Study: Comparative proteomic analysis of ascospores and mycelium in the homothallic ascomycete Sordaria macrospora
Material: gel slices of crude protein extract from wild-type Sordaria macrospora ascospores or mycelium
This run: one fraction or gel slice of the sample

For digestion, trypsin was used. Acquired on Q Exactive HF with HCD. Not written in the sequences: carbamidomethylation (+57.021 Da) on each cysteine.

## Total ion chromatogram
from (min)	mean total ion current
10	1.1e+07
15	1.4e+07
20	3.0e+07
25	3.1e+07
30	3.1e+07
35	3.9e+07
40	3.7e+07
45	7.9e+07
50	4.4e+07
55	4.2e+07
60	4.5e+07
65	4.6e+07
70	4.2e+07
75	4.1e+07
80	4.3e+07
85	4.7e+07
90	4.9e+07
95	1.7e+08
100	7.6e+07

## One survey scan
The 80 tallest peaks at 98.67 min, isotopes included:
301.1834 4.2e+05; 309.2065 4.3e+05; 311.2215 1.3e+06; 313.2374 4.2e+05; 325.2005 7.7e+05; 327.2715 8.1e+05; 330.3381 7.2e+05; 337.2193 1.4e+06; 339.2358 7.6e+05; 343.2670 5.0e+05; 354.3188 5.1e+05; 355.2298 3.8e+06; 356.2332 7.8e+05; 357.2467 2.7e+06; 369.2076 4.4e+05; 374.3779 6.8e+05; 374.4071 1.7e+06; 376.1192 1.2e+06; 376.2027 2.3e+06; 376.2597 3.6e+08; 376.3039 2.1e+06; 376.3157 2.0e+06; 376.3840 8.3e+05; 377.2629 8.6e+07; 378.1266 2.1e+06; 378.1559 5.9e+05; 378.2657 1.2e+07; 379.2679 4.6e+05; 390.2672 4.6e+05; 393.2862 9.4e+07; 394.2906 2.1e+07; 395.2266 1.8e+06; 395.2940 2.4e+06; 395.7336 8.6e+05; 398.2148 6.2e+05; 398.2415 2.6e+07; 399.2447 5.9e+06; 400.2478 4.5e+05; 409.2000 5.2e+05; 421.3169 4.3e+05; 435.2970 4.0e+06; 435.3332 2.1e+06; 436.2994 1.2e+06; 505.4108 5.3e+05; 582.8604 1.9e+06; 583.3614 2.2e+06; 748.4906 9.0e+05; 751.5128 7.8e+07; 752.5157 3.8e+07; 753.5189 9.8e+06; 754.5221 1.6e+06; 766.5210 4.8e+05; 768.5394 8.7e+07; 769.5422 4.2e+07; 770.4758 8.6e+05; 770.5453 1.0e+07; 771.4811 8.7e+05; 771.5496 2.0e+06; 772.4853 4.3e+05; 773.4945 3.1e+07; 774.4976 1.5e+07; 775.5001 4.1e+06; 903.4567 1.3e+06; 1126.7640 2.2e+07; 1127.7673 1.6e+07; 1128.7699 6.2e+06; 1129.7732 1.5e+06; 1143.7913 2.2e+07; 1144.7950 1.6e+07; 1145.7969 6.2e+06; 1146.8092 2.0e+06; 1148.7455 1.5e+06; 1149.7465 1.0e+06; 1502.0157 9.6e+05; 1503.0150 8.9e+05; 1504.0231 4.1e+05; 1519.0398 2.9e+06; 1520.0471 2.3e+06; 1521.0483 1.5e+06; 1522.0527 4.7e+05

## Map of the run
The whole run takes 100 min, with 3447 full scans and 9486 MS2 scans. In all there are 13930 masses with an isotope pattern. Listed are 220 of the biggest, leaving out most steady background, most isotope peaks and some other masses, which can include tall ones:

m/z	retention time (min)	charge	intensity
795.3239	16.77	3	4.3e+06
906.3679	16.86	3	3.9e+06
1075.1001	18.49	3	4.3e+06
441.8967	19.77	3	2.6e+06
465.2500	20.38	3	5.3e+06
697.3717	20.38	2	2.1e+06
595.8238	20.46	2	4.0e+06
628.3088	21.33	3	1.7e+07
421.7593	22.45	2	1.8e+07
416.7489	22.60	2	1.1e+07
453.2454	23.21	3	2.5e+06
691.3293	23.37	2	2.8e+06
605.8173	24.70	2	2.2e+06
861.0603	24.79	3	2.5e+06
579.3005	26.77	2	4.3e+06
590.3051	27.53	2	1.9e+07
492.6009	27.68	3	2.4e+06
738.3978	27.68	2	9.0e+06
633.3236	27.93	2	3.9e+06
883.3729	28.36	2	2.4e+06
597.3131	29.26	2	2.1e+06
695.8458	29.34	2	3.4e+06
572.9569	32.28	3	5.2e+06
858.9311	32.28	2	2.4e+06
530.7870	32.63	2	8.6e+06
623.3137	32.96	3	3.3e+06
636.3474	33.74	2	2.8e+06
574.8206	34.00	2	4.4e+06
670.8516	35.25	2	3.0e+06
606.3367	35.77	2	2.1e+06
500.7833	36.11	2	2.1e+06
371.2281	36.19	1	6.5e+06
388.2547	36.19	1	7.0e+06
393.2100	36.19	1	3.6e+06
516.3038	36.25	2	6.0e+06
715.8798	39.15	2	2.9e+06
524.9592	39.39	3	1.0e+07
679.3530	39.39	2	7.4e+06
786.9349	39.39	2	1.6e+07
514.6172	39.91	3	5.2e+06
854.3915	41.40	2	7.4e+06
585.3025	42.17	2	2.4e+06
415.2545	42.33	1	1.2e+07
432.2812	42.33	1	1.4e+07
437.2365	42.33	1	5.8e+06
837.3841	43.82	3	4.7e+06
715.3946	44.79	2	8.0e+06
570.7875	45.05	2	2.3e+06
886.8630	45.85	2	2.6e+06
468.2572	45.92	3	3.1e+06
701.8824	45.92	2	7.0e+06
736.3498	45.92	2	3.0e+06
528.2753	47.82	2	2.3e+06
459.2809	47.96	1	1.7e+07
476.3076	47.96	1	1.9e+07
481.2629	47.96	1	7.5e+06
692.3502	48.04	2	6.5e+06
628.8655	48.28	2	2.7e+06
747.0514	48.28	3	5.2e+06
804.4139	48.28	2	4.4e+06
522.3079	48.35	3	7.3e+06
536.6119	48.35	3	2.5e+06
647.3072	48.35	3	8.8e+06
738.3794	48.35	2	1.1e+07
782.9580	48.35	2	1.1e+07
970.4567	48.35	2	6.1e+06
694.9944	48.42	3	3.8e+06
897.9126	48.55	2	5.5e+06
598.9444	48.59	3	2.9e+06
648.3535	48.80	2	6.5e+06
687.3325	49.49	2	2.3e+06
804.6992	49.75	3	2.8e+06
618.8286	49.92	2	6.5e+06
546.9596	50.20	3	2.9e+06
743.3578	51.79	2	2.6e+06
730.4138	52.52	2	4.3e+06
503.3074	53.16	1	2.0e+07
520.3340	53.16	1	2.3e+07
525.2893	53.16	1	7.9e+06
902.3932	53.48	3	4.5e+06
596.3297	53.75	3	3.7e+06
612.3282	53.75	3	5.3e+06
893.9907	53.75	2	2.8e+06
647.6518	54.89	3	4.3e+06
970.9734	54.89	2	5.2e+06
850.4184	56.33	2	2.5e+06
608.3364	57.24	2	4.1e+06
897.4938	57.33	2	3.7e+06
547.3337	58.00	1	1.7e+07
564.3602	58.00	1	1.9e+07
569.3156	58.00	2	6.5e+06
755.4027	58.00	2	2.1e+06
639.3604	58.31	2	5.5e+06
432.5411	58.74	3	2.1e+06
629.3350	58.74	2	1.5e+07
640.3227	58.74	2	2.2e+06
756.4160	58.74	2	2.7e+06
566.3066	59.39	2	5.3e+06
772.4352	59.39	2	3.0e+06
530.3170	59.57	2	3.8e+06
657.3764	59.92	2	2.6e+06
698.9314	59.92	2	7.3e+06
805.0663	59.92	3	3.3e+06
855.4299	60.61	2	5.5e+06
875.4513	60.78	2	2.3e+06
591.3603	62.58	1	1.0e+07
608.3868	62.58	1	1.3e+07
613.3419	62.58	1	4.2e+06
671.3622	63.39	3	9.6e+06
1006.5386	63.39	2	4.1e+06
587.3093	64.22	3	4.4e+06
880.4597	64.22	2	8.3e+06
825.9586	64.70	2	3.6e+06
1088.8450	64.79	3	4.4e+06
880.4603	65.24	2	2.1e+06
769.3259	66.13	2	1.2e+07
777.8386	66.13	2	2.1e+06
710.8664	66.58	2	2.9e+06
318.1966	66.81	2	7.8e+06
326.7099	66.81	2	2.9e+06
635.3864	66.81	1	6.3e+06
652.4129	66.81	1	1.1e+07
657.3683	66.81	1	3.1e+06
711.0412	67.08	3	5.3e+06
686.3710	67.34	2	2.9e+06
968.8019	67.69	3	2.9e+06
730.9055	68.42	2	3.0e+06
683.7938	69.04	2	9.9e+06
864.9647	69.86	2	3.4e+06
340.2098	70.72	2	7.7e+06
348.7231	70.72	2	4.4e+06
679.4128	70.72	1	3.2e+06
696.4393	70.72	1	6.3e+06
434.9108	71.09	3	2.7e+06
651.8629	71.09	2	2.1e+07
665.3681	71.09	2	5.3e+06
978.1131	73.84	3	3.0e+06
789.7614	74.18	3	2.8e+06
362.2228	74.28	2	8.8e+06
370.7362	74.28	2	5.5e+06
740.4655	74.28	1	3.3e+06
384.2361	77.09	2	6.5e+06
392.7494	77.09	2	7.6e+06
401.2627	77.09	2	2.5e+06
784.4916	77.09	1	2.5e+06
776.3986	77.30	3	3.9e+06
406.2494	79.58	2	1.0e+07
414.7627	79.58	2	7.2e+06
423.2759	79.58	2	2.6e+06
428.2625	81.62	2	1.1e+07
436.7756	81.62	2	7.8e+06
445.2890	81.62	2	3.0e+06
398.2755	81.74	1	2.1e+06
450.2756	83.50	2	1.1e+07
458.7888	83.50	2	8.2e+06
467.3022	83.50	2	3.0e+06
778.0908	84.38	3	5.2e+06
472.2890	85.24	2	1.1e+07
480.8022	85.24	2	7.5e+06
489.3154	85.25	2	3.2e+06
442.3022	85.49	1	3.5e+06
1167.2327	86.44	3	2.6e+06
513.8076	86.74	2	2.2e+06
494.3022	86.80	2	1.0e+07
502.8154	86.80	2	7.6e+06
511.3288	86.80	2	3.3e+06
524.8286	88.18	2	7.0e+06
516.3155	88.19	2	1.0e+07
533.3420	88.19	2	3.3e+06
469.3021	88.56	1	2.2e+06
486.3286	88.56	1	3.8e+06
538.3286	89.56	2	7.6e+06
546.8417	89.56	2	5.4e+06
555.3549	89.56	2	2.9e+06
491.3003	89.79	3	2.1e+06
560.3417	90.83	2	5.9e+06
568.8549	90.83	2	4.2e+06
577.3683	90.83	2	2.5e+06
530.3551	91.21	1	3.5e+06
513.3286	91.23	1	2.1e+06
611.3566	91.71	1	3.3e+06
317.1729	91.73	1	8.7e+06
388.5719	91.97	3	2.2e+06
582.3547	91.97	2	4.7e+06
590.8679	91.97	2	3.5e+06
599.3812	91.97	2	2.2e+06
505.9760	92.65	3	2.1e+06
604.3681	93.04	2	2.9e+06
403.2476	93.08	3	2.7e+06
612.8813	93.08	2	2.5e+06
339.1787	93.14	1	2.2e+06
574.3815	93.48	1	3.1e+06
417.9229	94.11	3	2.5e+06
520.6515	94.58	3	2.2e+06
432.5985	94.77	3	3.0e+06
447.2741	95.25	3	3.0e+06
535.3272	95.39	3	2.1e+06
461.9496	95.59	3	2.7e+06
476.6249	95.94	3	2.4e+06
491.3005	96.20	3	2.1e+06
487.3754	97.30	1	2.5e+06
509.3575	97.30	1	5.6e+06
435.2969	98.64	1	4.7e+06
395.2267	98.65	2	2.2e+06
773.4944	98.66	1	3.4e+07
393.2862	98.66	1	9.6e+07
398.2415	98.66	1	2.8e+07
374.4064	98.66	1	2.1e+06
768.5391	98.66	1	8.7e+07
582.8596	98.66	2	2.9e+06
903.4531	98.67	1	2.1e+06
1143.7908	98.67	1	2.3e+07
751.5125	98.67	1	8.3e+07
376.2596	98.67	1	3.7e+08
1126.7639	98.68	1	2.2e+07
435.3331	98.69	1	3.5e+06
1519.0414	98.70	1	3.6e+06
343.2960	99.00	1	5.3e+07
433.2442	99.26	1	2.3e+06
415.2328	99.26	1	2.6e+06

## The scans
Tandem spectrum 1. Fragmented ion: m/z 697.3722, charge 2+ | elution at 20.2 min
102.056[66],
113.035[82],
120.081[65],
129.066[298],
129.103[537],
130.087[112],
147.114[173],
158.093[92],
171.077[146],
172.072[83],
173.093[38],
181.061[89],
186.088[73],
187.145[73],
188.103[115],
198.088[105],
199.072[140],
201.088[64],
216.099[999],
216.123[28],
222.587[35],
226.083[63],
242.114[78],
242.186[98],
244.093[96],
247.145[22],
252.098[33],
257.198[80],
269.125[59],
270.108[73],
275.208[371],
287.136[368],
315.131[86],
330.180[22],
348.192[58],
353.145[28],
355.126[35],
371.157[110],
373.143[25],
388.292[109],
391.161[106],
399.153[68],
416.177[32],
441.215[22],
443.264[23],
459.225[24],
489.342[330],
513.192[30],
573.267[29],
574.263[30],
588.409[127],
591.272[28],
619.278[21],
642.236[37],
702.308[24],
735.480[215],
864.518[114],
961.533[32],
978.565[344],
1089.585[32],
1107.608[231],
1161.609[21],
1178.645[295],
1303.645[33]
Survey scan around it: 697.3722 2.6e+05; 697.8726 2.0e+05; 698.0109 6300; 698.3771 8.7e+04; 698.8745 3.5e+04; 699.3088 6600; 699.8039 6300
Explained peaks: y1+ +K (147.11), y2+ +K (275.21), y3+ +I (388.29), y4+ +T (489.34), y5+ +V (588.41), y6+ +F (735.48), y7+ +E (864.52), y8+ +N (978.57), y9+ +E (1107.61), y10+ +A (1178.65), b2+ +TN (216.10), b3+ +A (287.14), b4+ +E (416.18), y1-H2O+ (129.10), y1-NH3+ (130.09), y2-H2O+ (257.20), y8-NH3+ (961.53), y10-NH3+ (1161.61), b2-H2O+ (198.09), b2-NH3+ (199.07), b3-H2O+ (269.13), b3-NH3+ (270.11), b4-NH3+ (399.15), b5-NH3+ (513.19), b6-NH3+ (642.24), a2+ (188.10), int(NA-CO) (158.09), int(AE-CO) (173.09), int(NA) (186.09), int(AE) (201.09), int(EN-H2O) (226.08), int(IK) (242.19), int(EN) (244.09), int(FV) (247.15), int(NAE) (315.13), int(FVT-H2O) (330.18), int(FVT) (348.19), int(NEF) (391.16), E immonium (102.06), F immonium (120.08)
Suggested sequence: TNAENEFVTIKK
How sure: 99%
Not ruled out: n/a
Protein: Keratin, type II cytoskeletal 1 (KRT1, P04264, Homo sapiens) (or a close relative), a common contaminant

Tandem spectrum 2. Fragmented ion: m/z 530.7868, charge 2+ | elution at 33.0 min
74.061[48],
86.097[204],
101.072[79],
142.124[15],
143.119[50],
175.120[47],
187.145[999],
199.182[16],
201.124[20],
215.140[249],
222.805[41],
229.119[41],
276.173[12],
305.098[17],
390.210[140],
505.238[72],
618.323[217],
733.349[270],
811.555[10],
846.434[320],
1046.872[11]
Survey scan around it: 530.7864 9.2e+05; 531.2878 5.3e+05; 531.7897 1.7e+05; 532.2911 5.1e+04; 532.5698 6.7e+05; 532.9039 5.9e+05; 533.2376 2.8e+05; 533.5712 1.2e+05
Explained peaks: y1+ +R (175.12), y3+ +NT (390.21), y4+ +D (505.24), y5+ +I (618.32), y6+ +D (733.35), y7+ +L (846.43), b2+ +TL (215.14), a1+ (74.06), a2+ (187.15), int(LD-CO) (201.12), int(LD) (229.12), L/I immonium (86.10)
Suggested sequence: TLLDIDNTR
How sure: 99%
Not ruled out: n/a
Protein: Keratin, type I cytoskeletal 9 (KRT9, P35527, Homo sapiens) (or a close relative), a common contaminant

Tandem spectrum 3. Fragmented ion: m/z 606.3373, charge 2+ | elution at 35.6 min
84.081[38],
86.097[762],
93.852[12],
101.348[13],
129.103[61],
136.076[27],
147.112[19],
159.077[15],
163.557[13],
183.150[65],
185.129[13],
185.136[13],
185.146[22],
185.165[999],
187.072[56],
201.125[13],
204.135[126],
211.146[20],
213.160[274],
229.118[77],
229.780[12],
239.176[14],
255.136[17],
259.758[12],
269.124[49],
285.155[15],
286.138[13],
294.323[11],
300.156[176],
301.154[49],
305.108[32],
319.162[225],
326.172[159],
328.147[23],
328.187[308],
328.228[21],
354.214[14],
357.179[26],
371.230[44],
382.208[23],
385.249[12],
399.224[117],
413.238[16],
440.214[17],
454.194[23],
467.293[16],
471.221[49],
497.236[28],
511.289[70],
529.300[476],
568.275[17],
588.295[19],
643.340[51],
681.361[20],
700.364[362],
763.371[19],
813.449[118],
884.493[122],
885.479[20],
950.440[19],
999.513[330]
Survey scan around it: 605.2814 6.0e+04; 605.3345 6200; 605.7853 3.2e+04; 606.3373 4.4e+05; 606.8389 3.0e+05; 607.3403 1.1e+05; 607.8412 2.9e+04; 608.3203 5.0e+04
Explained peaks: y1+ +K (147.11), y2+ +G (204.14), y3+ +D (319.16), y5+ +PI (529.30), y6+ +N (643.34), y7+ +G (700.36), y8+ +L (813.45), y9+ +A (884.49), y10+ +D (999.51), b2+ +VI (213.16), b3+ +D (328.19), b4+ +A (399.22), y1-H2O+ (129.10), y3-H2O+ (301.15), y5-H2O+ (511.29), a2+ (185.17), a4+ (371.23), int(DA-CO) (159.08), int(PI-CO) (183.15), int(AL) (185.13), int(DA) (187.07), int(ID-CO) (201.13), int(PI) (211.15), int(ID) (229.12), int(GNP) (269.12), int(LGN) (285.16), int(IDG) (286.14), int(IDA) (300.16), int(PID) (326.17), int(DALG) (357.18), int(LGNP) (382.21), int(IDAL) (413.24), int(NPID) (440.21), K-NH3 immonium (84.08), L/I immonium (86.10)
Suggested sequence: VIDALGNPIDGK
How sure: 99%
Not ruled out: n/a
Protein: ATP synthase subunit alpha (SMACR_05959, A0A8S8ZW40)

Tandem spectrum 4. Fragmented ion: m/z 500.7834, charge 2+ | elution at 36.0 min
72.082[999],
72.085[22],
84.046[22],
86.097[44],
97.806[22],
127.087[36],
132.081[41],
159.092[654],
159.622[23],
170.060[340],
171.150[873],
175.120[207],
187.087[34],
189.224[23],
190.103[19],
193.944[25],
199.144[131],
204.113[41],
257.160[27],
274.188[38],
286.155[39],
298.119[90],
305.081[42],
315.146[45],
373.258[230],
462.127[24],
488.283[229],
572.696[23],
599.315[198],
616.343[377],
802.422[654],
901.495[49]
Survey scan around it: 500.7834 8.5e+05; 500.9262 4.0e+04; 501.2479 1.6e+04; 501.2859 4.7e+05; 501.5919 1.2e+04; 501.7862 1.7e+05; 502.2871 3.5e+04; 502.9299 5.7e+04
Explained peaks: y1+ +R (175.12), y2+ +V (274.19), y3+ +V (373.26), y4+ +D (488.28), y5+ +Q (616.34), y6+ +W (802.42), y7+ +V (901.50), b2+ +VV (199.14), y2-NH3+ (257.16), y5-NH3+ (599.32), a2+ (171.15), int(VW) (286.16), int(WQ) (315.15), V immonium (72.08), Q-NH3 immonium (84.05), W immonium (159.09)
Suggested sequence: VVWQDVVR
How sure: 99%
Not ruled out: n/a
Protein: 2,3-bisphosphoglycerate-independent phosphoglycerate mutase (SMACR_03693, A0A8S9A4J1)

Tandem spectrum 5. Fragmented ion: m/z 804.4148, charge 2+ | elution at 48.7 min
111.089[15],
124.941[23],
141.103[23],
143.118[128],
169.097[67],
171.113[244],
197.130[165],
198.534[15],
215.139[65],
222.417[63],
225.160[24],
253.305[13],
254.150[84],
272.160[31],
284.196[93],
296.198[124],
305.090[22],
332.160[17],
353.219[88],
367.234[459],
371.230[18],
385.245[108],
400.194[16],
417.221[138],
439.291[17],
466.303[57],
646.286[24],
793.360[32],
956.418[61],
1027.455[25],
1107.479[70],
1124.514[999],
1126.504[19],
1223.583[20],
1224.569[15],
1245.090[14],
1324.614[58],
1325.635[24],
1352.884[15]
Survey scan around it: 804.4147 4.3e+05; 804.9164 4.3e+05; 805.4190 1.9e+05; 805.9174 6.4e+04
Explained peaks: y3+ +NQR (417.22), y5+ +ND (646.29), y6+ +F (793.36), y7+ +Y (956.42), y8+ +A (1027.46), y9+ +P (1124.51), y10+ +V (1223.58), b2+ +AV (171.11), b3+ +I (284.20), b4+ +T (385.25), y3-NH3+ (400.19), y9-NH3+ (1107.48), b4-H2O+ (367.23), b5-H2O+ (466.30), a2+ (143.12), int(PA-CO) (141.10), int(PA) (169.10), int(VP) (197.13), int(IT) (215.14), int(PAY) (332.16)
Suggested sequence: AVITVPAYFNDNQR
How sure: 99%
Not ruled out: n/a
Protein: non-chaperonin molecular chaperone ATPase (SMACR_04972, A0A8S8ZGD3)

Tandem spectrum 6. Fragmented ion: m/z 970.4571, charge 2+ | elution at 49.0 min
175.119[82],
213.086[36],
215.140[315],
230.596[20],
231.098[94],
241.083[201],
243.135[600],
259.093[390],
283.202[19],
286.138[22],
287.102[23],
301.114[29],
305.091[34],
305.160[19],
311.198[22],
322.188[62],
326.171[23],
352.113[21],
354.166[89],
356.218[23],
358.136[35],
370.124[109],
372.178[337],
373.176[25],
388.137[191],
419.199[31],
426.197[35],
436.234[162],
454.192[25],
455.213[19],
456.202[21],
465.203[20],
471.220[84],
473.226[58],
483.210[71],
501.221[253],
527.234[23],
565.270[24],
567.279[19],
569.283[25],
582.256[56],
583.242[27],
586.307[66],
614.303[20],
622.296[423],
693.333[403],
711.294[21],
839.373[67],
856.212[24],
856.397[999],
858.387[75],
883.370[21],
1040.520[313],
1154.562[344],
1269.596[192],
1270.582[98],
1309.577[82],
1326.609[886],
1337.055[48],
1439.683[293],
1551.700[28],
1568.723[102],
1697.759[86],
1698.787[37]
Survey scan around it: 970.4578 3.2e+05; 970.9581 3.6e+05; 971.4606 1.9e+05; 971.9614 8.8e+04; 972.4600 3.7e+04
Explained peaks: y1+ +R (175.12), y2+ +F (322.19), y3+ +N (436.23), y4+ +E (565.27), y5+ +G (622.30), y6+ +A (693.33), y7+ +Y (856.40), y9+ +AI (1040.52), y10+ +N (1154.56), y11+ +D (1269.60), y12+ +G (1326.61), y13+ +L (1439.68), y14+ +E (1568.72), b2+ +IE (243.14), b3+ +E (372.18), b4+ +E (501.22), b5+ +L (614.30), y2-NH3+ (305.16), y7-NH3+ (839.37), y12-NH3+ (1309.58), y14-NH3+ (1551.70), b3-H2O+ (354.17), b4-H2O+ (483.21), b8-NH3+ (883.37), a2+ (215.14), a4+ (473.23), a5+ (586.31), int(EE-CO) (231.10), int(EE-H2O) (241.08), int(EE) (259.09), int(LGD) (286.14), int(GDN) (287.10), int(DNA) (301.11), int(GDNA) (358.14), int(EEE-H2O) (370.12), int(EEE) (388.14)
Suggested sequence: IEEELGDNAIYAGENFR
How sure: 99%
Not ruled out: n/a
Protein: Enolase (SMACR_00379, A0A8S8ZQ61)

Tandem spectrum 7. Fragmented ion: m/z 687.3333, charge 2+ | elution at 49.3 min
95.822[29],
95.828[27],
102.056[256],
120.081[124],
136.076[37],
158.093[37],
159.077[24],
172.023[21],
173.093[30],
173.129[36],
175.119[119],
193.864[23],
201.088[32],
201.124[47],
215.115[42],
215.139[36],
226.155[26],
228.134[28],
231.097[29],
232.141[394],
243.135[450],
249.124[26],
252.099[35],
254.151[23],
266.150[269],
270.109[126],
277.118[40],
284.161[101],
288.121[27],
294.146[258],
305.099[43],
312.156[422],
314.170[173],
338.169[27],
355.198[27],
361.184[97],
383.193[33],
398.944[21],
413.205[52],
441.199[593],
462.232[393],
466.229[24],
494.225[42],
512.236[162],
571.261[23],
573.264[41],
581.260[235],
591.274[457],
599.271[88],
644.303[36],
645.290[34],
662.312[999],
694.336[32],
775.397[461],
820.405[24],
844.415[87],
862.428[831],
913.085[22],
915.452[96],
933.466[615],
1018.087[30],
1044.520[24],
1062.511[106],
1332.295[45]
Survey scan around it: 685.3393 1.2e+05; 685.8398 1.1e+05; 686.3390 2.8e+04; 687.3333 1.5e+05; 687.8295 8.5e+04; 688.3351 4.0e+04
Explained peaks: y1+ +R (175.12), y2+ +G (232.14), y3+ +E (361.18), y4+ +T (462.23), y5+ +E (591.27), y6+ +A (662.31), y7+ +L (775.40), y8+ +S (862.43), y9+ +A (933.47), y10+ +E (1062.51), b3+ +(pyro)-QSL (312.16), b4+ +E (441.20), b5+ +A (512.24), b6+ +S (599.27), y1-NH3+ (158.09), y2-NH3+ (215.12), y5-H2O+ (573.26), y6-H2O+ (644.30), y6-NH3+ (645.29), y8-H2O+ (844.42), y9-H2O+ (915.45), b3-H2O+ (294.15), b5-H2O+ (494.23), b6-H2O+ (581.26), b7-H2O+ (694.34), a3+ (284.16), a4+ (413.21), int(AS) (159.08), int(EA-CO) (173.09), int(SL-CO) (173.13), int(EA) (201.09), int(SL) (201.12), int(LE-CO) (215.14), int(ET) (231.10), int(LE) (243.14), int(EAS-H2O) (270.11), int(EAS) (288.12), int(LEA) (314.17), E immonium (102.06)
Suggested sequence: (pyro)-QSLEASLAETEGR
How sure: 99%
Not ruled out: n/a
Protein: Keratin, type I cytoskeletal 10 (KRT10, P13645, Homo sapiens) (or a close relative), a common contaminant

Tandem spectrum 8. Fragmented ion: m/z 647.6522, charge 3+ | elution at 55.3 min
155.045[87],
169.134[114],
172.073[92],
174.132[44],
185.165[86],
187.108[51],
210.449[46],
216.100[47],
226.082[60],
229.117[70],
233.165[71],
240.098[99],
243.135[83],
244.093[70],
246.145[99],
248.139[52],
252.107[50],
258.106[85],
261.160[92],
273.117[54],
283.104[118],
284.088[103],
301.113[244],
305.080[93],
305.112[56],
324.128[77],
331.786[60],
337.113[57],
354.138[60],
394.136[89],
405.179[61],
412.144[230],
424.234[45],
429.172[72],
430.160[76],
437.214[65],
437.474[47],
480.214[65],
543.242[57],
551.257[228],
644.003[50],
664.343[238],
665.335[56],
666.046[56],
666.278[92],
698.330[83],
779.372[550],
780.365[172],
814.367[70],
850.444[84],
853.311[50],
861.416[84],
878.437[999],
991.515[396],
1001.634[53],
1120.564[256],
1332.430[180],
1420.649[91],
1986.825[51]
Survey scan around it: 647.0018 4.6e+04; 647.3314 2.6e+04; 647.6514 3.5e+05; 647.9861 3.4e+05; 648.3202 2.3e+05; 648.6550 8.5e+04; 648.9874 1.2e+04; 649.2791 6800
Explained peaks: y2+ +IN (246.15), b4+ (437.21), b5+ +N (551.26), b6+ +I (664.34), b7+ +D (779.37), b8+ +V (878.44), b9+ +L (991.52), b10+ +E (1120.56), y2-NH3+ (229.12), b8-NH3+ (861.42), a8+ (850.44), int(GN) (172.07), int(NE-CO) (216.10), int(NE-H2O) (226.08), int(FI-CO) (233.17), int(EQ-H2O) (240.10), int(LE) (243.14), int(NE) (244.09), int(HN) (252.11), int(EQ) (258.11), int(FI) (261.16), int(EGN-H2O) (283.10), int(EGN) (301.11), int(GEH) (324.13), int(EQF) (405.18), int(GNEQ) (429.17), int(EGNE) (430.16)
Suggested sequence: LGEHNIDVLEGNEQFIN
How sure: 99%
Not ruled out: n/a
Protein: Trypsin (P00761, Sus scrofa), a common contaminant

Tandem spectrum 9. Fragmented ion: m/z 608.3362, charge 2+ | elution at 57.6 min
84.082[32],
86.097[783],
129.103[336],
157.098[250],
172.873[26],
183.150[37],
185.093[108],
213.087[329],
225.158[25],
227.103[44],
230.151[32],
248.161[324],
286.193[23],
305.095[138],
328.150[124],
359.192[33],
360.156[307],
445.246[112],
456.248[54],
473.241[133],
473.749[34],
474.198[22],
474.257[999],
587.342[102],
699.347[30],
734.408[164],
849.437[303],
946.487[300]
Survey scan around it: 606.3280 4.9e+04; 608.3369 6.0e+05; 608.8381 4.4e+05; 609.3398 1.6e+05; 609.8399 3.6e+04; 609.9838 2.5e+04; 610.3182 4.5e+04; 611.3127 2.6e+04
Explained peaks: y2+ +TK (248.16), y4+ +PE (474.26), y5+ +L (587.34), y6+ +F (734.41), y7+ +D (849.44), y8+ +P (946.49), y8++ (473.75), b2+ +GV (157.10), y2-H2O+ (230.15), y3-H2O+ (359.19), y4-H2O+ (456.25), a2+ (129.10), int(PD-CO) (185.09), int(PD) (213.09), int(PE) (227.10), int(PET) (328.15), int(PDF) (360.16), int(LPDF) (473.24), K-NH3 immonium (84.08), L/I immonium (86.10)
Suggested sequence: GVLPDFLPETK
How sure: 99%
Not ruled out: n/a
Protein: Malate synthase (SMACR_05223, A0A8S8ZTF3)

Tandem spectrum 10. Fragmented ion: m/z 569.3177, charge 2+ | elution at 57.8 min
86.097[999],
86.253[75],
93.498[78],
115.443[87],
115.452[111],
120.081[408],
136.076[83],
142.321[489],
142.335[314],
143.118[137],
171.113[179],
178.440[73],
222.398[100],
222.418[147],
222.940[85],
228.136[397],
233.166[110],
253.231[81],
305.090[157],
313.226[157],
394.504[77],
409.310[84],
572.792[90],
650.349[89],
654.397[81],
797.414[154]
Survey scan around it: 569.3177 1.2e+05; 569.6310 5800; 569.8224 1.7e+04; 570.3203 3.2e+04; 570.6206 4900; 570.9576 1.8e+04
Explained peaks: y5+ (650.35), y6+ +F (797.41), b2+ +LG (171.11), b3+ +G (228.14), a2+ (143.12), L/I immonium (86.10), F immonium (120.08)
Suggested sequence: LGGLFLENFK
How sure: 90%
Not ruled out: n/a
Protein: Phosphoenolpyruvate carboxykinase (ATP) (SMACR_00695, A0A8S8ZZC0)

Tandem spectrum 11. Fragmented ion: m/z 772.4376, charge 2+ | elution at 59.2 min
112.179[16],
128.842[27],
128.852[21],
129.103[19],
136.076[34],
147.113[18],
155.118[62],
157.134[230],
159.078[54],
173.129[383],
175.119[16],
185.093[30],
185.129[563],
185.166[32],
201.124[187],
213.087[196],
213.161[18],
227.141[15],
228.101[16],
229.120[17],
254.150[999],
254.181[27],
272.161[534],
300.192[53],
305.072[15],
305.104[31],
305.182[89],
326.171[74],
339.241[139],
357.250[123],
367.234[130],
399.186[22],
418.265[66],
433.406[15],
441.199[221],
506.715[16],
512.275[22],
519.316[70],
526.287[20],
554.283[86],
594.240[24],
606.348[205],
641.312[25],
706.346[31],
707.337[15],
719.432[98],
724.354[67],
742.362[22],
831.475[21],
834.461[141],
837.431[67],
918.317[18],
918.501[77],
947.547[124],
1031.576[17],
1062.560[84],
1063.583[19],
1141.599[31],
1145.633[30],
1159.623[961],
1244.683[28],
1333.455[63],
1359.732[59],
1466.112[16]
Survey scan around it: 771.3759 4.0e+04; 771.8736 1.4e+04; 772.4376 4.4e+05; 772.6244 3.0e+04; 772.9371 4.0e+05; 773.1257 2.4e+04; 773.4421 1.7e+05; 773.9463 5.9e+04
Explained peaks: y1+ +K (147.11), y3+ +GT (305.18), y4+ +I (418.27), y5+ +T (519.32), y6+ +S (606.35), y7+ +I (719.43), y8+ +D (834.46), y9+ +I (947.55), y10+ +D (1062.56), y11+ +P (1159.62), y13+ +SI (1359.73), b2+ +IA (185.13), b3+ +S (272.16), y1-H2O+ (129.10), y11-H2O+ (1141.60), b3-H2O+ (254.15), b4-H2O+ (367.23), a2+ (157.13), int(AS) (159.08), int(SI-CO) (173.13), int(PD-CO) (185.09), int(SI) (201.12), int(PD) (213.09), int(DI) (229.12), int(IPD) (326.17), int(PDID) (441.20), int(PDIDI) (554.28), int(PDIDIS) (641.31)
Suggested sequence: IASIPDIDISTIGTK
How sure: 99%
Not ruled out: n/a
Protein: Phosphoglucomutase (SMACR_04221, A0A8S8ZTC5)

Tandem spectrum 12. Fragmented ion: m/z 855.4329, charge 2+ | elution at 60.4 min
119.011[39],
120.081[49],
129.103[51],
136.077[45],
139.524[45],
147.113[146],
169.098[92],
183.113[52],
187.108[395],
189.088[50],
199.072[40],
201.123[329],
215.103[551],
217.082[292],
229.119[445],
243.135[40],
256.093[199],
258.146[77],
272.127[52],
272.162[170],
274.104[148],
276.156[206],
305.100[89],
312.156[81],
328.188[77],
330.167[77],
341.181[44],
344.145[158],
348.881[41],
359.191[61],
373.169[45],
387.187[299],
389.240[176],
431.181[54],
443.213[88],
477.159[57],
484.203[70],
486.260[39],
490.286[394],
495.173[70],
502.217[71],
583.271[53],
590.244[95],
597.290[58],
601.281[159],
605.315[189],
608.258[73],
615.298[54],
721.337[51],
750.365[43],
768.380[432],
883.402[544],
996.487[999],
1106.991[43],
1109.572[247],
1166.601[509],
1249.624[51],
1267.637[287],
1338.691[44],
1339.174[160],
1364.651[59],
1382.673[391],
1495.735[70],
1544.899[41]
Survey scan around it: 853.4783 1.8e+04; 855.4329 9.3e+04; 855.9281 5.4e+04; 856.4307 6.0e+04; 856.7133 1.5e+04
Explained peaks: y1+ +K (147.11), y2+ +E (276.16), y3+ +L (389.24), y4+ +T (490.29), y5+ +D (605.32), y6+ +Y (768.38), y7+ +D (883.40), y8+ +I (996.49), y9+ +I (1109.57), y10+ +G (1166.60), y11+ +T (1267.64), y12+ +D (1382.67), y13+ +I (1495.74), b2+ +VD (215.10), b3+ +I (328.19), b4+ +D (443.21), b6+ +TG (601.28), y1-H2O+ (129.10), y2-H2O+ (258.15), y6-H2O+ (750.37), y11-H2O+ (1249.62), y12-H2O+ (1364.65), b6-H2O+ (583.27), a2+ (187.11), int(DT-CO) (189.09), int(DT-H2O) (199.07), int(DI-CO) (201.12), int(DT) (217.08), int(DI) (229.12), int(LE) (243.14), int(DTG-H2O) (256.09), int(TGI) (272.16), int(DTG) (274.10), int(IDT-H2O) (312.16), int(IDT) (330.17), int(DID) (344.15), int(IDTG) (387.19), int(DYDT) (495.17), Y immonium (136.08)
Suggested sequence: VDIDTGIIDYDTLEK
How sure: 99%
Not ruled out: n/a
Protein: Serine hydroxymethyltransferase (SMACR_03713, A0A8S9A4H1)

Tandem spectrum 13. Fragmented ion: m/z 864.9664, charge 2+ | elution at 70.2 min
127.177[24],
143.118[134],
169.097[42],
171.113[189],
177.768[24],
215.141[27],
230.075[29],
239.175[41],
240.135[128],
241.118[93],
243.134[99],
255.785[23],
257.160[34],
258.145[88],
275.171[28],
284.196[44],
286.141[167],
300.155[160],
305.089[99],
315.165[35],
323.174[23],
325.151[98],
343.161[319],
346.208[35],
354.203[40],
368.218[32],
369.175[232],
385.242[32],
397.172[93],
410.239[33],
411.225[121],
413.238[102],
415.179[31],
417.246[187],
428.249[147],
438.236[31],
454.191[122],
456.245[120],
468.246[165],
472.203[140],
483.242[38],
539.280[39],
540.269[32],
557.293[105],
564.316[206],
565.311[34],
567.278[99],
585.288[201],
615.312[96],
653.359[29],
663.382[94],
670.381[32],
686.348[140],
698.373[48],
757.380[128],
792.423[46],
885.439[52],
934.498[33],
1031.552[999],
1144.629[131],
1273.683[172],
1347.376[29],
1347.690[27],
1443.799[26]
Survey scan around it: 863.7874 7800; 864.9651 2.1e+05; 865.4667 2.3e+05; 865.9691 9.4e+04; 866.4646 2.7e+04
Explained peaks: y2+ +QK (275.17), y3+ +A (346.21), y4+ +A (417.25), y5+ +F (564.32), y6+ +V (663.38), y7+ +E (792.42), y9+ +AA (934.50), y10+ +P (1031.55), y11+ +I (1144.63), y12+ +E (1273.68), y14+ +GI (1443.80), b3+ +GDL (286.14), b4+ +G (343.16), b5+ +I (456.25), b6+ +E (585.29), b7+ +I (698.37), y2-H2O+ (257.16), b4-H2O+ (325.15), b5-H2O+ (438.24), b6-H2O+ (567.28), a3+ (258.15), a4+ (315.17), a5+ (428.25), a6+ (557.29), a7+ (670.38), int(LG-CO) (143.12), int(PA) (169.10), int(LG) (171.11), int(IE-CO) (215.14), int(PAA) (240.14), int(IE) (243.13), int(LGI) (284.20), int(GIE) (300.16), int(PAAE) (369.18), int(EIPA) (411.23), int(LGIE) (413.24), int(PAAEV) (468.25), int(PAAEVF) (615.31)
Suggested sequence: GDLGIEIPAAEVFAAQK
How sure: 99%
Not ruled out: n/a
Protein: Pyruvate kinase (SMACR_04927, A0A8S8ZME6)

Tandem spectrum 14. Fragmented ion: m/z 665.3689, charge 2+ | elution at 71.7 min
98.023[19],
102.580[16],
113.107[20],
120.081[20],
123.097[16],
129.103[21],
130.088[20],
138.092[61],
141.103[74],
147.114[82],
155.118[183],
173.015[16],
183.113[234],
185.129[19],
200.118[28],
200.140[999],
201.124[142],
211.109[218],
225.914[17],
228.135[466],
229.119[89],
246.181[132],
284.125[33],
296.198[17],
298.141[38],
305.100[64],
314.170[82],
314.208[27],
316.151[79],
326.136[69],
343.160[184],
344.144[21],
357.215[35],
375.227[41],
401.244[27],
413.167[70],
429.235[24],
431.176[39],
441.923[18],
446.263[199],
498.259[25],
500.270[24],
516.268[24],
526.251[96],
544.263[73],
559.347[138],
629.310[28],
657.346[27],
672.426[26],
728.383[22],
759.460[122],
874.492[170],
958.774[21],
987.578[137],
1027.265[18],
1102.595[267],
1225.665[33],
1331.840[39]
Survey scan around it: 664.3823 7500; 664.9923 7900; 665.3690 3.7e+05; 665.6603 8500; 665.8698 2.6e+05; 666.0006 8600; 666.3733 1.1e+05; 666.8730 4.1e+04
Explained peaks: y1+ +K (147.11), y2+ +V (246.18), y3+ +E (375.23), y4+ +A (446.26), y5+ +I (559.35), y6+ +I (672.43), y7+ +S (759.46), y8+ +D (874.49), y9+ +L (987.58), y10+ +D (1102.60), b2+ +NL (228.14), b3+ +D (343.16), y1-H2O+ (129.10), y1-NH3+ (130.09), y3-H2O+ (357.22), y4-NH3+ (429.24), b2-NH3+ (211.11), b3-NH3+ (326.14), a2+ (200.14), int(SI-H2O) (183.11), int(IA) (185.13), int(SI) (201.12), int(LD) (229.12), int(SII-H2O) (296.20), int(LDS-H2O) (298.14), int(IAE) (314.17), int(SII) (314.21), int(LDS) (316.15), int(DLD) (344.14), int(DLDS) (431.18)
Suggested sequence: NLDLDSIIAEVK
How sure: 99%
Not ruled out: n/a
Protein: Keratin, type II cytoskeletal 2 epidermal (KRT2, P35908, Homo sapiens) (or a close relative), a common contaminant

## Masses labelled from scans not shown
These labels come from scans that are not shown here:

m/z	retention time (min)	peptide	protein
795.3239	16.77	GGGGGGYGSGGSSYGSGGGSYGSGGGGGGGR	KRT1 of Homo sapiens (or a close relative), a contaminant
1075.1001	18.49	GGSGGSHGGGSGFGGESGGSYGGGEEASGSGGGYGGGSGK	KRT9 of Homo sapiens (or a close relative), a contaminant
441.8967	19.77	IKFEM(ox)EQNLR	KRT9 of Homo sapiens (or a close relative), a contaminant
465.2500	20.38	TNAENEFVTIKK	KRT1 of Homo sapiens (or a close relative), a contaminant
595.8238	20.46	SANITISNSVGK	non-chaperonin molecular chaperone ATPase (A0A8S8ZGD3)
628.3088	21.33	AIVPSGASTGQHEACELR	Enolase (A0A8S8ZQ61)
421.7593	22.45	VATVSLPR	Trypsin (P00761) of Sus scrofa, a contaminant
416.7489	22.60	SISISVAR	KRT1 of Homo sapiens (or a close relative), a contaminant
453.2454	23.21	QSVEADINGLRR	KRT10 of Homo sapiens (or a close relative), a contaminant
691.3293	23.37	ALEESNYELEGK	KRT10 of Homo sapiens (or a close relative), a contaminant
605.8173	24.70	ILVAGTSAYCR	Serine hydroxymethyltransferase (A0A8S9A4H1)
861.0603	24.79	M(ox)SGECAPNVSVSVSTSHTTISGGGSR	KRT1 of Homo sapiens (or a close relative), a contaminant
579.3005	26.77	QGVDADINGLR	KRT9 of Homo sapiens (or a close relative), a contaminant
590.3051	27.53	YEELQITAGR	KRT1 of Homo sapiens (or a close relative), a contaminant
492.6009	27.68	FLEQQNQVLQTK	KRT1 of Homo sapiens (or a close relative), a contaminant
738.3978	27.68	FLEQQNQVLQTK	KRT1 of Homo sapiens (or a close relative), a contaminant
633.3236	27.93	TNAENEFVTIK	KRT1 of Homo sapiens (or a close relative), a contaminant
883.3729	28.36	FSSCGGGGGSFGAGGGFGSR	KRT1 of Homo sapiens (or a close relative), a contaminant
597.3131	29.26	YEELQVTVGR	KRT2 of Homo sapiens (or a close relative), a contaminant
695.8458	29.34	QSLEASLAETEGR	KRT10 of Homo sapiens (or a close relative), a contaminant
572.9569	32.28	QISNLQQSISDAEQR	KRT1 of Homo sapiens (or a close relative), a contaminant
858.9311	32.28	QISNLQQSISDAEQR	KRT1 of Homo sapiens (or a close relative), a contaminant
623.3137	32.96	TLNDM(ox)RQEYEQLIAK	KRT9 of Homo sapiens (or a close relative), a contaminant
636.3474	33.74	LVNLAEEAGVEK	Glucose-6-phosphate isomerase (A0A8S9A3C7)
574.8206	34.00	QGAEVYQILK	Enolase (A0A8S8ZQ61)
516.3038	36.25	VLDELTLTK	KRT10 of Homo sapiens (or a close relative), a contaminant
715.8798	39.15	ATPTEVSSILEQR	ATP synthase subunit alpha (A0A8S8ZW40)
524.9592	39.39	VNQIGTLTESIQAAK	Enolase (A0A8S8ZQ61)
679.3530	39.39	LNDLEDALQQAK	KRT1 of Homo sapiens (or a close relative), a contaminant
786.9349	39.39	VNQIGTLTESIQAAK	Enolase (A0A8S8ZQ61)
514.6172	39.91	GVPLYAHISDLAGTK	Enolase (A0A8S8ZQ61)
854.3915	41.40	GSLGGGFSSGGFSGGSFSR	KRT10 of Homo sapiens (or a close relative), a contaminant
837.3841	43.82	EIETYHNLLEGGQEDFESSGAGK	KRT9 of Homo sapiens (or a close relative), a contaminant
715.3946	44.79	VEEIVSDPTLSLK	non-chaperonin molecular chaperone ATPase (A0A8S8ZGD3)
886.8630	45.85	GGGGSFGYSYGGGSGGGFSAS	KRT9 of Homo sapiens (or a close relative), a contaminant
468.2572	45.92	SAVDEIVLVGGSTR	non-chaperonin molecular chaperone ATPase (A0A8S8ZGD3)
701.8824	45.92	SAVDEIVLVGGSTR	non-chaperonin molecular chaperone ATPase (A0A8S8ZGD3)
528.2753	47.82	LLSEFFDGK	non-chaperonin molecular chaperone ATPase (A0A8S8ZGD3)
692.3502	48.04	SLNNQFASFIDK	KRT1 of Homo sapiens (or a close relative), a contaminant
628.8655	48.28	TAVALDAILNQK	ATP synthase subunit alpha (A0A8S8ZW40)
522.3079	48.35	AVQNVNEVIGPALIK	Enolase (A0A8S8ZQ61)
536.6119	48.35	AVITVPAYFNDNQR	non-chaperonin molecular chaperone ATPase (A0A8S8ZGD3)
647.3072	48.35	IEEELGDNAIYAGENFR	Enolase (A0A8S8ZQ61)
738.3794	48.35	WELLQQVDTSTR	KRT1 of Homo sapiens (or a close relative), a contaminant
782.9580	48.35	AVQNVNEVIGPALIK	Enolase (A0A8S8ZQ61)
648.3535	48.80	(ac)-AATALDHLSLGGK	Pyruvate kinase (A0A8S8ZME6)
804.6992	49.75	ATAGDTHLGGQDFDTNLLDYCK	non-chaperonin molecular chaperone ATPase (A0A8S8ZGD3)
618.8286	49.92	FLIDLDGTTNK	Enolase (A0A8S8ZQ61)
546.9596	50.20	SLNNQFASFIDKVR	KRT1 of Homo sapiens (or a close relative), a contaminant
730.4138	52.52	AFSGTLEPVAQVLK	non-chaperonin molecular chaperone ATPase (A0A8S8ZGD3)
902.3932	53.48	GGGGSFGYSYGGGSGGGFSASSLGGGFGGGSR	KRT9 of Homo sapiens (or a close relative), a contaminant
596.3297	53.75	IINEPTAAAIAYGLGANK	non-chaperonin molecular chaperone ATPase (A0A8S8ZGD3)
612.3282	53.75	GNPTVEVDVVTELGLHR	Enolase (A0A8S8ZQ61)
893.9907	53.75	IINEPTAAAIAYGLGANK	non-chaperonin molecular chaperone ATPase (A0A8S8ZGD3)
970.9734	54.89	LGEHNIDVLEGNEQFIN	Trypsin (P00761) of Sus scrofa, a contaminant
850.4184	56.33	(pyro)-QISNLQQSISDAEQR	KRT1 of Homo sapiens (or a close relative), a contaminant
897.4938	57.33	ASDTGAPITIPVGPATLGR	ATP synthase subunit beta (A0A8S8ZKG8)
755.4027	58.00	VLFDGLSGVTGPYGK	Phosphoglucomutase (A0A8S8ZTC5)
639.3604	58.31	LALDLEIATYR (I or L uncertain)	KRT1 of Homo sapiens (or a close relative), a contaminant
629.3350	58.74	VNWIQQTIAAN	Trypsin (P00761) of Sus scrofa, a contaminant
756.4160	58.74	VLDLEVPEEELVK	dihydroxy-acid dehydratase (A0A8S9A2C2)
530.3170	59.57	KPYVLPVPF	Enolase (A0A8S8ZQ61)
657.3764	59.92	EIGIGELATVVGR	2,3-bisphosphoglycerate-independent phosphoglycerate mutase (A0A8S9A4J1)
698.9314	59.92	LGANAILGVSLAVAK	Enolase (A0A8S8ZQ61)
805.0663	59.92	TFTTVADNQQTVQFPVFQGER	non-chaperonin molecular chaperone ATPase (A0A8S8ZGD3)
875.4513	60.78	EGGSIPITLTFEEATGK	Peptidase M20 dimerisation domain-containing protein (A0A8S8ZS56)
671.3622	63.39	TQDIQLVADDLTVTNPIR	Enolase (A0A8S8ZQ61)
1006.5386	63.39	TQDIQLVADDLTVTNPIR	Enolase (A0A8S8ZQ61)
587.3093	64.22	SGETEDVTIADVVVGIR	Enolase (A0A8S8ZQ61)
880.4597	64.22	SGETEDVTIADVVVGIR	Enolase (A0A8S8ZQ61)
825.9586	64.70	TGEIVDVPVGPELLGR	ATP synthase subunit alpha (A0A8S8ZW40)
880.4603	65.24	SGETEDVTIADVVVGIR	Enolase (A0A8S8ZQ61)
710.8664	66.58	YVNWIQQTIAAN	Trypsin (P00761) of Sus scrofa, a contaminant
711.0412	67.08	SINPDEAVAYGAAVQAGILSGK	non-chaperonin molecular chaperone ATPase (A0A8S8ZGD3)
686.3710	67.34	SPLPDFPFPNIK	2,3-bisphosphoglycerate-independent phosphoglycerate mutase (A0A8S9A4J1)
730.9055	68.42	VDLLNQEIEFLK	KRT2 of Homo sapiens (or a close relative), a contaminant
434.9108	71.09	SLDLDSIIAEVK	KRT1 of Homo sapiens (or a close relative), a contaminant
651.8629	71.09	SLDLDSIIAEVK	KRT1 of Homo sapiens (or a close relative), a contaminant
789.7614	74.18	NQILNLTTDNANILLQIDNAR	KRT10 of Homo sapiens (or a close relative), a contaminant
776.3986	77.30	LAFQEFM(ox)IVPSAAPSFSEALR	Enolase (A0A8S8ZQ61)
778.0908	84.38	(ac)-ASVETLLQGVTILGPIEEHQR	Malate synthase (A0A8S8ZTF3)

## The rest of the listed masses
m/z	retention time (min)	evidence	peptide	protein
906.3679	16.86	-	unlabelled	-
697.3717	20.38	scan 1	TNAENEFVTIKK	KRT1 of Homo sapiens (or a close relative), a contaminant
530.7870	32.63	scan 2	TLLDIDNTR	KRT9 of Homo sapiens (or a close relative), a contaminant
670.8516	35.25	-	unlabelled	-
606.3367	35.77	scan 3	VIDALGNPIDGK	ATP synthase subunit alpha (A0A8S8ZW40)
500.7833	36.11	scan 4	VVWQDVVR	2,3-bisphosphoglycerate-independent phosphoglycerate mutase (A0A8S9A4J1)
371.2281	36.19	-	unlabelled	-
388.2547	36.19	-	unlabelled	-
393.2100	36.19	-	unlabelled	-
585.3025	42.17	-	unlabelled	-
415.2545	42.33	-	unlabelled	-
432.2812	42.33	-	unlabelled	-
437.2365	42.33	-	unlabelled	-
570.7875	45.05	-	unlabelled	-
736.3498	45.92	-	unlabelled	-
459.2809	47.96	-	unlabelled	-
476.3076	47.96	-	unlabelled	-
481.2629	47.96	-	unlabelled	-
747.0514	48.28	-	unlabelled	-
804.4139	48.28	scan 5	AVITVPAYFNDNQR	non-chaperonin molecular chaperone ATPase (A0A8S8ZGD3)
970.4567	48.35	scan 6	IEEELGDNAIYAGENFR	Enolase (A0A8S8ZQ61)
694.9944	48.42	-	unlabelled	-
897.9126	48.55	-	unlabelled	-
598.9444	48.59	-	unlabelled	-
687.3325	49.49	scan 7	(pyro)-QSLEASLAETEGR	KRT10 of Homo sapiens (or a close relative), a contaminant
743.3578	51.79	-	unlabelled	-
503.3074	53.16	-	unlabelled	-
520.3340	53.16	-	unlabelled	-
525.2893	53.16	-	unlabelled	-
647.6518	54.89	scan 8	LGEHNIDVLEGNEQFIN	Trypsin (P00761) of Sus scrofa, a contaminant
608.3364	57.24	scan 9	GVLPDFLPETK	Malate synthase (A0A8S8ZTF3)
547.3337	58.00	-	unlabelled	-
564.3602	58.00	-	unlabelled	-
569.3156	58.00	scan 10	LGGLFLENFK	Phosphoenolpyruvate carboxykinase (ATP) (A0A8S8ZZC0)
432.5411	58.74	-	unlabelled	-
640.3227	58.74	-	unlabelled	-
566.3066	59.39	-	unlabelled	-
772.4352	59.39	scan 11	IASIPDIDISTIGTK	Phosphoglucomutase (A0A8S8ZTC5)
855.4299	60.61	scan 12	VDIDTGIIDYDTLEK	Serine hydroxymethyltransferase (A0A8S9A4H1)
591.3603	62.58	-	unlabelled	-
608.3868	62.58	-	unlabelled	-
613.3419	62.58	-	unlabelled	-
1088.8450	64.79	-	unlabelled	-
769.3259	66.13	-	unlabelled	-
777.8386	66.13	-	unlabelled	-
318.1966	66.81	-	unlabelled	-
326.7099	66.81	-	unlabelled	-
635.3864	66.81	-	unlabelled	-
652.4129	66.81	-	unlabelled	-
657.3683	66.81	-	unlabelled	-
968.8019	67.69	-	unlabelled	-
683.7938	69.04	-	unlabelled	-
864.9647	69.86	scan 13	GDLGIEIPAAEVFAAQK	Pyruvate kinase (A0A8S8ZME6)
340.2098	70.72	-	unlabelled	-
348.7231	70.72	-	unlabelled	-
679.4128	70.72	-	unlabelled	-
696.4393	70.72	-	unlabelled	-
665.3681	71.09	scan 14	NLDLDSIIAEVK	KRT2 of Homo sapiens (or a close relative), a contaminant
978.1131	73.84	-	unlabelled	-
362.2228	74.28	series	probably a PEG-type polymer or detergent, in a series 44.026 Da apart in neutral mass	-
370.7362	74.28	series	probably a PEG-type polymer or detergent, in a series 44.026 Da apart in neutral mass	-
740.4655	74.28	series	probably a PEG-type polymer or detergent, in a series 44.026 Da apart in neutral mass	-
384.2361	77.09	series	probably a PEG-type polymer or detergent, in a series 44.026 Da apart in neutral mass	-
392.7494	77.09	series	probably a PEG-type polymer or detergent, in a series 44.026 Da apart in neutral mass	-
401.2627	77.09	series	probably a PEG-type polymer or detergent, in a series 44.026 Da apart in neutral mass	-
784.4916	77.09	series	probably a PEG-type polymer or detergent, in a series 44.026 Da apart in neutral mass	-
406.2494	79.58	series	probably a PEG-type polymer or detergent, in a series 44.026 Da apart in neutral mass	-
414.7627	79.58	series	probably a PEG-type polymer or detergent, in a series 44.026 Da apart in neutral mass	-
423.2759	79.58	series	probably a PEG-type polymer or detergent, in a series 44.026 Da apart in neutral mass	-
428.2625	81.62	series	probably a PEG-type polymer or detergent, in a series 44.026 Da apart in neutral mass	-
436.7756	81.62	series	probably a PEG-type polymer or detergent, in a series 44.026 Da apart in neutral mass	-
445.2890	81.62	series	probably a PEG-type polymer or detergent, in a series 44.026 Da apart in neutral mass	-
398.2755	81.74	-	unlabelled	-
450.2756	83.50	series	probably a PEG-type polymer or detergent, in a series 44.026 Da apart in neutral mass	-
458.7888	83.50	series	probably a PEG-type polymer or detergent, in a series 44.026 Da apart in neutral mass	-
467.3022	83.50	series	probably a PEG-type polymer or detergent, in a series 44.026 Da apart in neutral mass	-
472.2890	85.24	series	probably a PEG-type polymer or detergent, in a series 44.026 Da apart in neutral mass	-
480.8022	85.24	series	probably a PEG-type polymer or detergent, in a series 44.026 Da apart in neutral mass	-
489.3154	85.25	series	probably a PEG-type polymer or detergent, in a series 44.026 Da apart in neutral mass	-
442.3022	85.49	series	probably a PEG-type polymer or detergent, in a series 44.026 Da apart in neutral mass	-
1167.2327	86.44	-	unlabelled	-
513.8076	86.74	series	probably a PEG-type polymer or detergent, in a series 44.026 Da apart in neutral mass	-
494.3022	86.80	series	probably a PEG-type polymer or detergent, in a series 44.026 Da apart in neutral mass	-
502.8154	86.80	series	probably a PEG-type polymer or detergent, in a series 44.026 Da apart in neutral mass	-
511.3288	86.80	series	probably a PEG-type polymer or detergent, in a series 44.026 Da apart in neutral mass	-
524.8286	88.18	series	probably a PEG-type polymer or detergent, in a series 44.026 Da apart in neutral mass	-
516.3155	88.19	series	probably a PEG-type polymer or detergent, in a series 44.026 Da apart in neutral mass	-
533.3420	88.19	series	probably a PEG-type polymer or detergent, in a series 44.026 Da apart in neutral mass	-
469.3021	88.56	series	probably a PEG-type polymer or detergent, in a series 44.026 Da apart in neutral mass	-
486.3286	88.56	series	probably a PEG-type polymer or detergent, in a series 44.026 Da apart in neutral mass	-
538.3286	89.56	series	probably a PEG-type polymer or detergent, in a series 44.026 Da apart in neutral mass	-
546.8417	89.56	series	probably a PEG-type polymer or detergent, in a series 44.026 Da apart in neutral mass	-
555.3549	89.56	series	probably a PEG-type polymer or detergent, in a series 44.026 Da apart in neutral mass	-
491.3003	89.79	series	probably a PEG-type polymer or detergent, in a series 44.026 Da apart in neutral mass	-
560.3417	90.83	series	probably a PEG-type polymer or detergent, in a series 44.026 Da apart in neutral mass	-
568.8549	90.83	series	probably a PEG-type polymer or detergent, in a series 44.026 Da apart in neutral mass	-
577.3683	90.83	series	probably a PEG-type polymer or detergent, in a series 44.026 Da apart in neutral mass	-
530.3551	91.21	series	probably a PEG-type polymer or detergent, in a series 44.026 Da apart in neutral mass	-
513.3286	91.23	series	probably a PEG-type polymer or detergent, in a series 44.026 Da apart in neutral mass	-
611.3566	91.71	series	probably a PEG-type polymer or detergent, in a series 44.026 Da apart in neutral mass	-
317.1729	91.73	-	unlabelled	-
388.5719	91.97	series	probably a PEG-type polymer or detergent, in a series 44.026 Da apart in neutral mass	-
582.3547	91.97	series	probably a PEG-type polymer or detergent, in a series 44.026 Da apart in neutral mass	-
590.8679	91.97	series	probably a PEG-type polymer or detergent, in a series 44.026 Da apart in neutral mass	-
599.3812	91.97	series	probably a PEG-type polymer or detergent, in a series 44.026 Da apart in neutral mass	-
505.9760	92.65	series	probably a PEG-type polymer or detergent, in a series 44.026 Da apart in neutral mass	-
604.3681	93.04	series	probably a PEG-type polymer or detergent, in a series 44.026 Da apart in neutral mass	-
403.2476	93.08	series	probably a PEG-type polymer or detergent, in a series 44.026 Da apart in neutral mass	-
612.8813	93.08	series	probably a PEG-type polymer or detergent, in a series 44.026 Da apart in neutral mass	-
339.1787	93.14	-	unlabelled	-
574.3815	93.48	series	probably a PEG-type polymer or detergent, in a series 44.026 Da apart in neutral mass	-
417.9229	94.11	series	probably a PEG-type polymer or detergent, in a series 44.026 Da apart in neutral mass	-
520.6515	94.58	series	probably a PEG-type polymer or detergent, in a series 44.026 Da apart in neutral mass	-
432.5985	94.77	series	probably a PEG-type polymer or detergent, in a series 44.026 Da apart in neutral mass	-
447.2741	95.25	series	probably a PEG-type polymer or detergent, in a series 44.026 Da apart in neutral mass	-
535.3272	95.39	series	probably a PEG-type polymer or detergent, in a series 44.026 Da apart in neutral mass	-
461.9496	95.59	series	probably a PEG-type polymer or detergent, in a series 44.026 Da apart in neutral mass	-
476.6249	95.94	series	probably a PEG-type polymer or detergent, in a series 44.026 Da apart in neutral mass	-
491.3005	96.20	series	probably a PEG-type polymer or detergent, in a series 44.026 Da apart in neutral mass	-
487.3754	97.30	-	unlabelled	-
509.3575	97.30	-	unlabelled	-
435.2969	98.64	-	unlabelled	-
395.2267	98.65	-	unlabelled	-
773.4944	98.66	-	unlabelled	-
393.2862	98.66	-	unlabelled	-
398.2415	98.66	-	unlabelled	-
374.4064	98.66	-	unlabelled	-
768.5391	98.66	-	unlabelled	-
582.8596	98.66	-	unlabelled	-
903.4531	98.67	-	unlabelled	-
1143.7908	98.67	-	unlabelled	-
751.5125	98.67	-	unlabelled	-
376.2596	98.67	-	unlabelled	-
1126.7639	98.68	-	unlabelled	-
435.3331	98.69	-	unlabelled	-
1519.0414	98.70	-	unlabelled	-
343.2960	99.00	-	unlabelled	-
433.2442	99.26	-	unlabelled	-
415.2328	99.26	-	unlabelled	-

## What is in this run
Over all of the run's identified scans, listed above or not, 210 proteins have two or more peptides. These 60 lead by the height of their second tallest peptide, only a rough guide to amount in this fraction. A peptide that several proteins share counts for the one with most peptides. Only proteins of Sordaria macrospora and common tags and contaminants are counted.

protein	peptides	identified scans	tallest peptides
Keratin, type II cytoskeletal 1 (KRT1, P04264, Homo sapiens), a common contaminant	48	156	2.1e+07 1.9e+07 1.1e+07
Enolase (SMACR_00379, A0A8S8ZQ61)	30	151	1.7e+07 1.6e+07 1.1e+07
Trypsin (P00761, Sus scrofa), a common contaminant	9	27	1.8e+07 1.5e+07 5.2e+06
non-chaperonin molecular chaperone ATPase (SMACR_04972, A0A8S8ZGD3)	22	79	8.0e+06 7.7e+06 7.0e+06
Keratin, type I cytoskeletal 10 (KRT10, P13645, Homo sapiens), a common contaminant	35	93	7.4e+06 6.0e+06 4.8e+06
Keratin, type I cytoskeletal 9 (KRT9, P35527, Homo sapiens), a common contaminant	36	90	8.6e+06 4.7e+06 4.5e+06
Malate synthase (SMACR_05223, A0A8S8ZTF3)	23	46	5.2e+06 4.1e+06 1.5e+06
ATP synthase subunit beta (SMACR_04164, A0A8S8ZKG8)	23	78	4.5e+06 3.7e+06 3.1e+06
Pyruvate kinase (SMACR_04927, A0A8S8ZME6)	26	51	6.5e+06 3.4e+06 1.7e+06
Keratin, type II cytoskeletal 2 epidermal (KRT2, P35908, Homo sapiens), a common contaminant	32	57	5.3e+06 3.0e+06 2.1e+06
ATP synthase subunit alpha (SMACR_05959, A0A8S8ZW40)	27	58	3.6e+06 2.9e+06 2.7e+06
2,3-bisphosphoglycerate-independent phosphoglycerate mutase (SMACR_03693, A0A8S9A4J1)	25	58	2.9e+06 2.6e+06 2.5e+06
Serine hydroxymethyltransferase (SMACR_03713, A0A8S9A4H1)	21	61	5.5e+06 2.2e+06 1.6e+06
Phosphoglucomutase (SMACR_04221, A0A8S8ZTC5)	22	38	3.0e+06 2.1e+06 1.2e+06
MGS-like domain-containing protein (SMACR_05730, A0A8S8ZBR0)	29	61	2.0e+06 1.9e+06 1.8e+06
Peptidase M20 dimerisation domain-containing protein (SMACR_06937, A0A8S8ZS56)	20	49	2.3e+06 1.9e+06 1.6e+06
Heat shock protein 60 (SMACR_02337, A0A8S8ZTK5)	25	50	1.8e+06 1.6e+06 1.4e+06
Elongation factor 1-alpha (TEF, Q09069)	11	25	1.3e+06 1.3e+06 1.2e+06
Keratin, type I cytoskeletal 14 (KRT14, P02533, Homo sapiens), a common contaminant	16	22	2.3e+06 1.3e+06 7.0e+05
Branched-chain-amino-acid aminotransferase (SMACR_05595, A0A8S8ZEV9)	19	28	2.0e+06 1.2e+06 1.1e+06
Pyruvate decarboxylase (SMACR_03633, A0A8S9A2M8)	12	21	1.3e+06 1.2e+06 6.7e+05
MSC1 protein (SMACR_07332, A0A8S8ZCX6)	15	18	1.3e+06 1.2e+06 1.1e+06
J domain-containing protein (SMACR_01211, A0A8S8ZQ27)	11	17	1.5e+06 1.2e+06 6.0e+05
Acetyl-CoA hydrolase (SMACR_09176, A0A8S8ZFY2)	13	16	1.4e+06 1.2e+06 7.3e+05
Rieske domain-containing protein (SMACR_09295, A0A8S9A1D5)	22	34	2.0e+06 1.1e+06 7.2e+05
UTP--glucose-1-phosphate uridylyltransferase (SMACR_04810, A0A8S8ZWD4)	17	30	1.5e+06 1.1e+06 1.1e+06
dihydroxy-acid dehydratase (SMACR_02748, A0A8S9A2C2)	15	19	2.7e+06 1.1e+06 1.0e+06
2-methylcitrate dehydratase (SMACR_01359, A0A8S8ZW27)	10	17	1.1e+06 9.7e+05 9.2e+05
Glucose-6-phosphate isomerase (SMACR_00816, A0A8S9A3C7)	13	24	2.8e+06 8.9e+05 7.5e+05
Heat shock protein 70 (SMACR_08900, A0A8S8ZGZ7)	20	35	1.3e+06 8.5e+05 6.3e+05
Adenylosuccinate lyase (SMACR_05360, A0A8S8ZNG2)	14	24	1.0e+06 8.2e+05 6.0e+05
Phosphoenolpyruvate carboxykinase (ATP) (SMACR_00695, A0A8S8ZZC0)	23	38	6.5e+06 7.8e+05 7.0e+05
Protein disulfide-isomerase (SMACR_00384, A0A8S8ZR77)	17	22	8.4e+05 7.8e+05 5.8e+05
Eukaryotic translation initiation factor 2 subunit gamma (SMACR_00630, A0A8S8ZV65)	14	28	9.2e+05 7.4e+05 7.1e+05
Dihydrolipoyl dehydrogenase (SMACR_08297, A0A8S8ZJB7)	15	23	8.1e+05 7.4e+05 3.8e+05
GMP synthase [glutamine-hydrolyzing] (SMACR_09163, A0A8S8ZY63)	20	31	8.1e+05 7.1e+05 6.8e+05
Pyruvate decarboxylase (SMACR_03488, A0A8S8ZJ11)	14	22	9.0e+05 6.9e+05 6.3e+05
Rab GDP dissociation inhibitor (SMACR_01701, A0A8S9A132)	16	20	7.1e+05 6.5e+05 2.9e+05
Phospho-2-dehydro-3-deoxyheptonate aldolase (SMACR_04834, A0A8S8ZV66)	4	4	7.6e+05 6.3e+05 8.7e+04
Isocitrate lyase (SMACR_04370, A0A8S8ZJP5)	14	19	7.5e+05 5.6e+05 4.1e+05
ABC transporter domain-containing protein (SMACR_05099, A0A8S8ZWU8)	13	19	6.2e+05 5.6e+05 4.9e+05
Tubulin alpha chain (SMACR_04628, A0A8S9A4Y9)	12	19	7.8e+05 5.6e+05 3.8e+05
Vacuolar proton pump subunit B (SMACR_06242, A0A8S8ZRD6)	11	17	5.7e+05 5.6e+05 2.7e+05
Anaphase-promoting complex subunit 4-like WD40 domain-containing protein (SMACR_06119, A0A8S8ZWC2)	12	14	5.6e+05 5.5e+05 2.1e+05
26S proteasome regulatory subunit 6A (SMACR_07333, A0A8S8ZH55)	11	14	7.5e+05 5.4e+05 4.1e+05
Phenylalanine--tRNA ligase alpha subunit (SMACR_09396, A0A8S8ZH54)	12	19	5.8e+05 5.3e+05 4.9e+05
fumarate reductase (NADH) (SMACR_05782, A0A8S8ZKZ3)	13	17	7.9e+05 5.3e+05 4.7e+05
Xaa-Pro aminopeptidase (SMACR_04549, A0A8S8ZHE1)	18	22	6.3e+05 5.2e+05 5.0e+05
Peroxisomal hydratase-dehydrogenase-epimerase (SMACR_09269, A0A8S8ZHD1)	16	18	7.0e+05 5.2e+05 5.1e+05
glucokinase (SMACR_01265, A0A8S8ZXR2)	23	31	9.0e+05 5.1e+05 3.8e+05
arginine--tRNA ligase (SMACR_08028, A0A8S8ZRE2)	18	26	5.9e+05 5.0e+05 4.1e+05
T-complex protein 1 subunit eta (SMACR_06061, A0A8S8ZLD2)	13	16	7.7e+05 4.9e+05 2.6e+05
Albumin (ALB, P02768, Homo sapiens), a common contaminant	13	15	5.0e+05 4.8e+05 3.8e+05
Elongation factor 2 (SMACR_00852, A0A8S9A7J5)	20	26	6.0e+05 4.7e+05 4.1e+05
ATP-dependent RNA helicase SUB2 (SMACR_05233, A0A8S8ZT97)	15	15	6.5e+05 4.7e+05 3.5e+05
PCI domain-containing protein (SMACR_04308, A0A8S9A2G9)	10	12	5.0e+05 4.5e+05 2.7e+05
Aldehyde dehydrogenase (SMACR_08869, A0A8S8ZEQ2)	16	23	4.4e+05 4.4e+05 4.2e+05
ABC transporter domain-containing protein (SMACR_02792, A0A8S8ZVH1)	13	16	5.0e+05 4.4e+05 3.4e+05
T-complex protein 1 subunit theta (SMACR_01988, A0A8S8ZQT0)	13	15	7.8e+05 4.4e+05 3.6e+05
PCI domain-containing protein (SMACR_03664, A0A8S9A1V5)	10	12	8.3e+05 4.3e+05 2.4e+05